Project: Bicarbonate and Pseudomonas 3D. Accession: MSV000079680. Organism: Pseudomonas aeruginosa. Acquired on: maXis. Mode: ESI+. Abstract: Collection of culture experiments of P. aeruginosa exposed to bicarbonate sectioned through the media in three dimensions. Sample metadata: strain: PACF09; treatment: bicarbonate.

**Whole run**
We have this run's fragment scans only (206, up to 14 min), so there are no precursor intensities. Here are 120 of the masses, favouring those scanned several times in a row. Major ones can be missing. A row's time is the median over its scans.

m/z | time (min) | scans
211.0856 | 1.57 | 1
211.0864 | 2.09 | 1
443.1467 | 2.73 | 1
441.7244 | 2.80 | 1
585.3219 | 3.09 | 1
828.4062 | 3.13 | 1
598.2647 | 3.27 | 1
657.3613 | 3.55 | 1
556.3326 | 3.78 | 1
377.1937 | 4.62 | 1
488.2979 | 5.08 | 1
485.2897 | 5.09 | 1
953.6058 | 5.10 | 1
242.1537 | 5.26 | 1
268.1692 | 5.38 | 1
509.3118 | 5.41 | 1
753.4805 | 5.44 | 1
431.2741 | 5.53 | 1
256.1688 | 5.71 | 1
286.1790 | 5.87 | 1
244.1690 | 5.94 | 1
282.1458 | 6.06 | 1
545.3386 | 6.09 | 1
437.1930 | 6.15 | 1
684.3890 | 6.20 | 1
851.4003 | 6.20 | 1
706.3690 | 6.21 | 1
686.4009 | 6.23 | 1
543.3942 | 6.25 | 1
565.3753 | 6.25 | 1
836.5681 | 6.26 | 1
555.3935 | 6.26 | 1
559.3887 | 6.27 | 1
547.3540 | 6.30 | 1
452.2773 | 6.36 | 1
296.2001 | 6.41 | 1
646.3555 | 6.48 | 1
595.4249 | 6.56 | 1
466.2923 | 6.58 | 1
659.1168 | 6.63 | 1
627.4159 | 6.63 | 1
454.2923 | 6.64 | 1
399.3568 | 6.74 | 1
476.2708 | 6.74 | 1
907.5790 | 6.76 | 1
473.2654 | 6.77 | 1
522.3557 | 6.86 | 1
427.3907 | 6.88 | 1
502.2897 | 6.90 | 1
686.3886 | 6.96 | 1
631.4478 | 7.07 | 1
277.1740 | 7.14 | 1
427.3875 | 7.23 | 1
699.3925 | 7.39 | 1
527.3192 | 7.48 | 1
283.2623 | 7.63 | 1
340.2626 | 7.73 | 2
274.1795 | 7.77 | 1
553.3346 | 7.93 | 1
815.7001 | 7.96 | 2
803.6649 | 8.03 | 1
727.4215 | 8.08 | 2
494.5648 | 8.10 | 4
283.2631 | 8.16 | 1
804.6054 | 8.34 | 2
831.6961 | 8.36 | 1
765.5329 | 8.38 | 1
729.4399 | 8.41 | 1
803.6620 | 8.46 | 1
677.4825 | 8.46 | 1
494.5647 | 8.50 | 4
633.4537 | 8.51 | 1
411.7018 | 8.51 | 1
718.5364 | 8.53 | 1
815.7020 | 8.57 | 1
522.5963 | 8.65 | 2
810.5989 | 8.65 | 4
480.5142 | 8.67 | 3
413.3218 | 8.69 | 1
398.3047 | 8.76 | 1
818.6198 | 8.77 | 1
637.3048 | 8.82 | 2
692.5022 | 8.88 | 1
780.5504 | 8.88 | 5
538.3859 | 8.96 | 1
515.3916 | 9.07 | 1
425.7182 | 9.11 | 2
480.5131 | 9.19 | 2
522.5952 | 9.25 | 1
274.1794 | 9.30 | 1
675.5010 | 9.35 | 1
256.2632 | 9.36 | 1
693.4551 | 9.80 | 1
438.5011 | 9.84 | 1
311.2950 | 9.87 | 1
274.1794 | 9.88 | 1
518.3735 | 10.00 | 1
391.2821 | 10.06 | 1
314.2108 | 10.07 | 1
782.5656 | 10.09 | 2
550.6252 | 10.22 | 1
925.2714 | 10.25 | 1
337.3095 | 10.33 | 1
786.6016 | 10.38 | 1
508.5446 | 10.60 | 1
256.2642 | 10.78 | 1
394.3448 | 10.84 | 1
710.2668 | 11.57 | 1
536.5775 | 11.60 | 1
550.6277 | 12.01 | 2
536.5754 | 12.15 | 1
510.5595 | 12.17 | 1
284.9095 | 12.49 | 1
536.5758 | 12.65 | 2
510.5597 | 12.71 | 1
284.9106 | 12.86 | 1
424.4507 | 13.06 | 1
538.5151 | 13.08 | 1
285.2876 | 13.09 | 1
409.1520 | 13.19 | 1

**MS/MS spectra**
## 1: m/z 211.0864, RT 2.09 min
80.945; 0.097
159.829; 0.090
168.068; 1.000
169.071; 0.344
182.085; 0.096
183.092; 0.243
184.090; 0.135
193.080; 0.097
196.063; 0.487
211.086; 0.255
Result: Likely formula C13H10N2O ([M+H]+, ion C13H11N2O+). A better scan would help confirm this. Confidence 0.91.
Candidates, with the chance of each:
  21% Pyocyanin, C[n+]1c2ccccc2nc2c([O-])cccc21 as [M+H]+
  9% 1-Methoxyphenazine, COc1cccc2nc3ccccc3nc12 as [M+H]+
  4% C[n+]1c2ccccc2nc2cc(O)ccc21 as [M]+
  66% not listed
Peak formulas, by exact mass:
  168.068 C11H8N2+•
  183.092 C12H11N2+
  196.063 C12H8N2O+•
  211.086 C13H11N2O+ (precursor)

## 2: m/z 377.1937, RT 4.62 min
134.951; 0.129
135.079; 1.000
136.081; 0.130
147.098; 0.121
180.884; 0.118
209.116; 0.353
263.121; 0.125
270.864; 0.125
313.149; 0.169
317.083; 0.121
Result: Likely Bisphenol A bis(2,3-dihydroxypropyl) ether, CC(C)(c1ccc(OCC(O)CO)cc1)c1ccc(OCC(O)CO)cc1 (C21H28O6, [M+H]+). Some main peaks are unassigned, so the spectrum may be mixed.

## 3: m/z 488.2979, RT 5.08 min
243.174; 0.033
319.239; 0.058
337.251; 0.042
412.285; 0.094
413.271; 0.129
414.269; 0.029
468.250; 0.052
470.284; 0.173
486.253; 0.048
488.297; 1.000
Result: [M+Na]+ of C26H43NO6: glycocholic acid, CC(CCC(=O)NCC(=O)O)C1CCC2C3C(O)CC4CC(O)CCC4(C)C3CC(O)C12C, or an isomer much like it. Confidence 0.96.
Candidates for C26H43NO6 [M+Na]+, with the chance of each:
  44% glycocholic acid, CC(CCC(=O)NCC(=O)O)C1CCC2C3C(O)CC4CC(O)CCC4(C)C3CC(O)C12C
  7% CC(CCC(=O)NCC(=O)O)C1CCC2C3(O)CCC4CC(O)CCC4(C)C3CC(O)C12C
  49% not listed
Peak formulas, by exact mass:
  243.174 C17H23O+
  412.285 C26H38NO3+
  470.284 C26H41NNaO5+
  488.297 C26H43NNaO6+ (precursor)

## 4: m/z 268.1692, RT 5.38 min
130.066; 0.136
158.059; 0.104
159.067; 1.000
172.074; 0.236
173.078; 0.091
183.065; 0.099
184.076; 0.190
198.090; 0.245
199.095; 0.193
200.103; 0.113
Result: Likely formula C18H21NO ([M+H]+, ion C18H22NO+). Confidence 0.87. Class: Quinolines and derivatives.
Peak formulas, by exact mass:
  130.066 C9H8N+
  158.059 C10H8NO+
  159.067 C10H9NO+•
  172.074 C11H10NO+
  184.076 C12H10NO+
  198.090 C13H12NO+

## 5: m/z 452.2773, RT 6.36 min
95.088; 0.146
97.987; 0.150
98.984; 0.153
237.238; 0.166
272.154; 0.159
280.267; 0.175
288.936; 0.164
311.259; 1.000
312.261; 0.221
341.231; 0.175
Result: Level 3: LPE 16:1 | C21H42NO7P | [M+H]+.
Peak formulas, by exact mass:
  97.987 C3NO3+
  98.984 H4O4P+
  311.259 C19H35O3+

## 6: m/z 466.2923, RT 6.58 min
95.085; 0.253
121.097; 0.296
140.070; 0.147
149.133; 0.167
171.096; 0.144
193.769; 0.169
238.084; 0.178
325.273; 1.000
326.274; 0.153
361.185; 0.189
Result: Fragments are those of a lysophosphatidylethanolamine. Mass fits LPE 17:1, C22H44NO7P, as [M+H]+.
Peak formulas, by exact mass:
  95.085 C7H11+
  140.070 C7H10NO2+
  149.133 C11H17+
  325.273 C20H37O3+

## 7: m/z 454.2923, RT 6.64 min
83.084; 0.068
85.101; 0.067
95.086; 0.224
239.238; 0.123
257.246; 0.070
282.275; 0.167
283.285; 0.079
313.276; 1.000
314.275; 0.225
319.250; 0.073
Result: LPE 16:0, C21H44NO7P, [M+H]+; lysophosphatidylethanolamine by its class-specific fragments. Branching and the place of the chain on the backbone are not determined.
Peak formulas, by exact mass:
  85.101 C6H13+
  95.086 C7H11+
  239.238 C16H31O+
  257.246 C16H33O2+
  313.276 C19H37O3+

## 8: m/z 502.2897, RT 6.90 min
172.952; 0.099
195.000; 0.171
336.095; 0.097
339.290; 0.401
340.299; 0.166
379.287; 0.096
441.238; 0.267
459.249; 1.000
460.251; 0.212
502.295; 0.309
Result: Likely formula C23H46NO7P ([M+Na]+, ion C23H46NNaO7P+). Confidence 0.99. Class: Glycerophospholipids.
Peak formulas, by exact mass:
  339.290 C21H39O3+
  441.238 C21H39NaO6P+
  459.249 C21H41NaO7P+
  502.295 C23H46NNaO7P+ (precursor)

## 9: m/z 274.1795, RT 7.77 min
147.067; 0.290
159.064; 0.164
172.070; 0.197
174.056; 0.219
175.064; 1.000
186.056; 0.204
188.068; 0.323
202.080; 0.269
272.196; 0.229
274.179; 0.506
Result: Likely formula C17H23NO2 ([M+H]+, ion C17H24NO2+). Some main peaks are unassigned, so the spectrum may be mixed.

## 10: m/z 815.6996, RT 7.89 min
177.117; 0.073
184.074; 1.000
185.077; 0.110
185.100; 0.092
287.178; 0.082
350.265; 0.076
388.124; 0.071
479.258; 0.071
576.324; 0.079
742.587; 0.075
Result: sphingomyelin; SM 42:1;O2; C47H95N2O6P; [M+H]+.

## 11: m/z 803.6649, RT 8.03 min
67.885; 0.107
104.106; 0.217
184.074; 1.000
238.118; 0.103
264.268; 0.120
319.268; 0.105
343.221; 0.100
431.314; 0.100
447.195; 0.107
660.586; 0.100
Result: Likely the lipid SM 40:1;O3 (C45H91N2O7P, [M+H]+). Confidence 0.75.
Peak formulas, by exact mass:
  104.106 C5H14NO+
  184.074 C5H15NO4P+
  238.118 C9H21NO4P+
  264.268 C18H34N+
  431.314 C27H43O4+

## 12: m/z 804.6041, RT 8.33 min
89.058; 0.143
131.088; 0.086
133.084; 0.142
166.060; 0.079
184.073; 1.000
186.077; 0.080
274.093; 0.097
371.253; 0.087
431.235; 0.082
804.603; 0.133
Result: Tentatively the lipid PC 36:1;O (C44H86NO9P, [M+H]+). A better scan would help confirm this. Confidence 0.68.
Peak formulas, by exact mass:
  184.073 C5H15NO4P+
  371.253 C17H40O6P+
  804.603 C44H87NO9P+ (precursor)

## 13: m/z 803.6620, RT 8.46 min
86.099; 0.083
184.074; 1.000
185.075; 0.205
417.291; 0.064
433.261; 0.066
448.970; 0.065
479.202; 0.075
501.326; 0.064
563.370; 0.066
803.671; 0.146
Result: Likely formula C45H88NO7P ([M+NH4]+, ion C45H92N2O7P+). Confidence 0.75.
Peak formulas, by exact mass:
  184.074 C5H15NO4P+
  803.671 C45H92N2O7P+ (precursor)

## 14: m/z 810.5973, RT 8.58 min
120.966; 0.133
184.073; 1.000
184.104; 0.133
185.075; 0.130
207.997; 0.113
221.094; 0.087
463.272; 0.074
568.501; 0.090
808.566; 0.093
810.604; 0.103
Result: Lipid: PC 38:4 (C46H84NO8P, [M+H]+). Only the total of carbons and double bonds is known.
Peak formulas, by exact mass:
  184.073 C5H15NO4P+
  810.604 C46H85NO8P+ (precursor)

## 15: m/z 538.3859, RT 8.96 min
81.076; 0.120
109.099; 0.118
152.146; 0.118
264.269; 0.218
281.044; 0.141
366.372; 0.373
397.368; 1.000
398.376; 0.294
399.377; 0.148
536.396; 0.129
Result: Fragments are those of a lysophosphatidylethanolamine. Mass fits LPE 22:0, C27H56NO7P, as [M+H]+. Branching and the place of the chain on the backbone are not determined.
Peak formulas, by exact mass:
  264.269 C18H34N+
  366.372 C24H48NO+
  397.368 C25H49O3+

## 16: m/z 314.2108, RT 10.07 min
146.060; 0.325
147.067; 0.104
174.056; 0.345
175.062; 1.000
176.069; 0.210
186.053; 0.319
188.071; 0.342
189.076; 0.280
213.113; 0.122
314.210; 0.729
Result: Likely formula C20H27NO2 ([M+H]+, ion C20H28NO2+). Confidence 0.92. Class: Quinolines and derivatives.
Candidates for C20H27NO2 [M+H]+, with the chance of each:
  20% 1-hydroxy-2-[(Z)-undec-4-enyl]quinolin-4-one, CCCCCCC=CCCCc1cc(=O)c2ccccc2n1O
  10% CCCCCCCCC=CCc1[nH]c2ccccc2c(=O)c1O (in silico)
  70% not listed
Peak formulas, by exact mass:
  146.060 C9H8NO+
  147.067 C9H9NO+•
  174.056 C10H8NO2+
  175.062 C10H9NO2+•
  176.069 C10H10NO2+
  186.053 C11H8NO2+
  188.071 C11H10NO2+
  213.113 C14H15NO+•
  314.210 C20H28NO2+ (precursor)

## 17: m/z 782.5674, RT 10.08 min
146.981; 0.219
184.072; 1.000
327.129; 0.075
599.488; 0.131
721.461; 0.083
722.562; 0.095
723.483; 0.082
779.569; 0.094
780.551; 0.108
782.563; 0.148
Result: Likely formula C44H80NO8P ([M+H]+, ion C44H81NO8P+). Confidence 0.90.
Peak formulas, by exact mass:
  184.072 C5H15NO4P+
  782.563 C44H81NO8P+ (precursor)

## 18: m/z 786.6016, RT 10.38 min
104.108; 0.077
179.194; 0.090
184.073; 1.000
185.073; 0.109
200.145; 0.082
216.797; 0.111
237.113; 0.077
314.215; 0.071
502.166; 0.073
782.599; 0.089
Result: Level 3: PC 36:2 | C44H84NO8P | [M+H]+.
Peak formulas, by exact mass:
  184.073 C5H15NO4P+
  237.113 C13H17O4+

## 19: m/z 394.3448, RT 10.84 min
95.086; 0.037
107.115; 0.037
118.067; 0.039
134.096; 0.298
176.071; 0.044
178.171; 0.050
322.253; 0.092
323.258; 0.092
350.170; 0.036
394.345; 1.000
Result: Likely DODPA, CC(C)(C)CC(C)(C)c1ccc(Nc2ccc(C(C)(C)CC(C)(C)C)cc2)cc1 (C28H43N, [M+H]+).

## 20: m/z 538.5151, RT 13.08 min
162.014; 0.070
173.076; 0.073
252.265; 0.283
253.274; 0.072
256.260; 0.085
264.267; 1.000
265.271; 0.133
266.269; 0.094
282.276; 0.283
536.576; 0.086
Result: Likely the lipid Cer 34:1;O2 (C34H67NO3, [M+H]+). A better scan would help confirm this. Confidence 0.80.
Peak formulas, by exact mass:
  264.267 C18H34N+

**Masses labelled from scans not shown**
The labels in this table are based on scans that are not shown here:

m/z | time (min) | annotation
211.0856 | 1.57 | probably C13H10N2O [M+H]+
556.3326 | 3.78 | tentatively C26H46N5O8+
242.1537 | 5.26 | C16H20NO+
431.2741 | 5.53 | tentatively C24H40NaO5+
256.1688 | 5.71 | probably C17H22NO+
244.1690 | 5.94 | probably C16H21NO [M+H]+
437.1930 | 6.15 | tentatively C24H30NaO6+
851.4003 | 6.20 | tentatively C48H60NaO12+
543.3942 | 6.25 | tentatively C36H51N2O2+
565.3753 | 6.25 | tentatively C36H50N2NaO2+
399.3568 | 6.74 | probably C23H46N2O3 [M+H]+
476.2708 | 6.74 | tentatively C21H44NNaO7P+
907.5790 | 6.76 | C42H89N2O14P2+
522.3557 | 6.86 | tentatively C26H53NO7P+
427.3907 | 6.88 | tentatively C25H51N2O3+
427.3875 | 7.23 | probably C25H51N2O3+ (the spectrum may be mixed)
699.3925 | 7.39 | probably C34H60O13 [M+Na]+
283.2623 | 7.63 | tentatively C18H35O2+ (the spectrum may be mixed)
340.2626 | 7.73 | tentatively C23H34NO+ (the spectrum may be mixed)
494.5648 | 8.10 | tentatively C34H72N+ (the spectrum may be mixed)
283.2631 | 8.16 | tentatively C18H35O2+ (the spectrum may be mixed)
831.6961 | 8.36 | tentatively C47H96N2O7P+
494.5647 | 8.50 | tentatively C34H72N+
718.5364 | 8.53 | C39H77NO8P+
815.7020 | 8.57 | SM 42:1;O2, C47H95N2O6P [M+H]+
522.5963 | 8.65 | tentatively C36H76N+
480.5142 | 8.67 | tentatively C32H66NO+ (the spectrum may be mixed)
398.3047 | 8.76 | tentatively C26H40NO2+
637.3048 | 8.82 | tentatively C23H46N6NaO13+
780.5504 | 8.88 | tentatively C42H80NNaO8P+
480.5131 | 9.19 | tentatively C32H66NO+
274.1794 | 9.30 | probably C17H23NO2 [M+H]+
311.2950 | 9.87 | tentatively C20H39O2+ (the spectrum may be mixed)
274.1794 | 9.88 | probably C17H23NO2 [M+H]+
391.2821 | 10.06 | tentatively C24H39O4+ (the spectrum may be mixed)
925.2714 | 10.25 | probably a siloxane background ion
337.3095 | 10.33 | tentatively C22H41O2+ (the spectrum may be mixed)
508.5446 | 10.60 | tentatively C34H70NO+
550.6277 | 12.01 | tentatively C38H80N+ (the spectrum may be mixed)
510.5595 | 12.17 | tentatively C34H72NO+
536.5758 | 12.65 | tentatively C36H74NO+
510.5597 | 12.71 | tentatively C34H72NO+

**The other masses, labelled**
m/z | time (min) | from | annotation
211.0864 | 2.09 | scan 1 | probably C13H10N2O [M+H]+
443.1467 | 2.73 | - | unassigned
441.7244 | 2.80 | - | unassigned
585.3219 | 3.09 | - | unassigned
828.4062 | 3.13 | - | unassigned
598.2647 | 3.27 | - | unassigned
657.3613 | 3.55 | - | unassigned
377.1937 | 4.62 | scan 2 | likely Bisphenol A bis(2,3-dihydroxypropyl) ether, C21H28O6 [M+H]+ (the spectrum may be mixed), usually a lab contaminant
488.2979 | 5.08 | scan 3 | glycocholic acid or an isomer, C26H43NO6 [M+Na]+
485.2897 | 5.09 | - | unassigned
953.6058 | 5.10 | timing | probably [2M+Na]+ of the molecule that gives 488.2979 (glycocholic acid or an isomer)
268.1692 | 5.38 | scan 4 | probably C18H21NO [M+H]+
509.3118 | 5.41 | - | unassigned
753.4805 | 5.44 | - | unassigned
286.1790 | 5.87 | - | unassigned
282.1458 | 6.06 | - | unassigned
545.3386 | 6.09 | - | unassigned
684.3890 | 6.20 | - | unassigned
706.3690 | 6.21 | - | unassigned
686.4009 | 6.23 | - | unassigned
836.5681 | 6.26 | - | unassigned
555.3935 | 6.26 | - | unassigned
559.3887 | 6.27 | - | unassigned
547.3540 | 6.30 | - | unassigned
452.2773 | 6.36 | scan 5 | LPE 16:1, C21H42NO7P [M+H]+
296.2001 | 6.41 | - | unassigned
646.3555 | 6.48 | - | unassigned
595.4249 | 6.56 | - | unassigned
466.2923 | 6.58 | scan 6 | LPE 17:1, C22H44NO7P [M+H]+
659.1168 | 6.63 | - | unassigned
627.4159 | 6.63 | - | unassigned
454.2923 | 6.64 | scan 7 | LPE 16:0, C21H44NO7P [M+H]+
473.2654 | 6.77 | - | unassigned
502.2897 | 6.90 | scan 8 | probably C23H46NO7P [M+Na]+
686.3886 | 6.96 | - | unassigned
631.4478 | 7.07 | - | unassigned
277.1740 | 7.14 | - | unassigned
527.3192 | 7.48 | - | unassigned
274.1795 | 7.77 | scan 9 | probably C17H23NO2 [M+H]+ (the spectrum may be mixed)
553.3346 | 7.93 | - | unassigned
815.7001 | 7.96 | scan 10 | SM 42:1;O2, C47H95N2O6P [M+H]+
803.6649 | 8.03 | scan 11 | likely SM 40:1;O3, C45H91N2O7P [M+H]+
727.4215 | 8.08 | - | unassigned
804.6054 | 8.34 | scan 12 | tentatively PC 36:1;O, C44H86NO9P [M+H]+
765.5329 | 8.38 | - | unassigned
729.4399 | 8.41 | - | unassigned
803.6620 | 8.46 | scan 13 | probably C45H88NO7P [M+NH4]+
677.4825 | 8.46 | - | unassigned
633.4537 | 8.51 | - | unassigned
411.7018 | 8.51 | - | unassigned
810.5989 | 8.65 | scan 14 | PC 38:4, C46H84NO8P [M+H]+
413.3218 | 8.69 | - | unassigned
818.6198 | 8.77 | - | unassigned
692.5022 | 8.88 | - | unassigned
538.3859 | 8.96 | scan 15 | LPE 22:0, C27H56NO7P [M+H]+
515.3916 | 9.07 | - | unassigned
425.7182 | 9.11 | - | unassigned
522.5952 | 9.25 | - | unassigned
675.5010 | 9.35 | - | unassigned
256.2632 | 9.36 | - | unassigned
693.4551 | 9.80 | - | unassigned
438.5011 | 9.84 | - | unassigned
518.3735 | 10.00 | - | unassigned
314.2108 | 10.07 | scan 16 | probably C20H27NO2 [M+H]+
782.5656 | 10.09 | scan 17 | probably C44H80NO8P [M+H]+
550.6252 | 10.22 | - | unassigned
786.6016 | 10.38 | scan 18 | PC 36:2, C44H84NO8P [M+H]+
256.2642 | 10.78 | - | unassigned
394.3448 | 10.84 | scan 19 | likely DODPA, C28H43N [M+H]+, usually a lab contaminant
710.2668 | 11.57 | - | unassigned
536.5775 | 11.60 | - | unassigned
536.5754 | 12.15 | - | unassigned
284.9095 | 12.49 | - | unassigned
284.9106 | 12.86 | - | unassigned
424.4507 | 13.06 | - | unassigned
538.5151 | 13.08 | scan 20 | likely Cer 34:1;O2, C34H67NO3 [M+H]+
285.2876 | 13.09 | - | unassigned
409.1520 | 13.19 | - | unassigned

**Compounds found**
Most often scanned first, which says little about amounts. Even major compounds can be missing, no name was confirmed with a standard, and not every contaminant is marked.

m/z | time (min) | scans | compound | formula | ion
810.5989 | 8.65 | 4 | PC 38:4 | C46H84NO8P | [M+H]+
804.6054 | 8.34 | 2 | tentatively PC 36:1;O | C44H86NO9P | [M+H]+
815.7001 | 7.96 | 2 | SM 42:1;O2 | C47H95N2O6P | [M+H]+
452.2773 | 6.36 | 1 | LPE 16:1 | C21H42NO7P | [M+H]+
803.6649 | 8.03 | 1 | likely SM 40:1;O3 | C45H91N2O7P | [M+H]+
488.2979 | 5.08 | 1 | glycocholic acid or an isomer | C26H43NO6 | [M+Na]+
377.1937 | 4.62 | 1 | likely Bisphenol A bis(2,3-dihydroxypropyl) ether (the spectrum may be mixed), usually a lab contaminant | C21H28O6 | [M+H]+
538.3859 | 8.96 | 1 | LPE 22:0 | C27H56NO7P | [M+H]+
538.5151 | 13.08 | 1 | likely Cer 34:1;O2 | C34H67NO3 | [M+H]+
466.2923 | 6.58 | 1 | LPE 17:1 | C22H44NO7P | [M+H]+
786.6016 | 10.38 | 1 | PC 36:2 | C44H84NO8P | [M+H]+
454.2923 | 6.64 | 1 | LPE 16:0 | C21H44NO7P | [M+H]+
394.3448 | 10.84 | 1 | likely DODPA, usually a lab contaminant | C28H43N | [M+H]+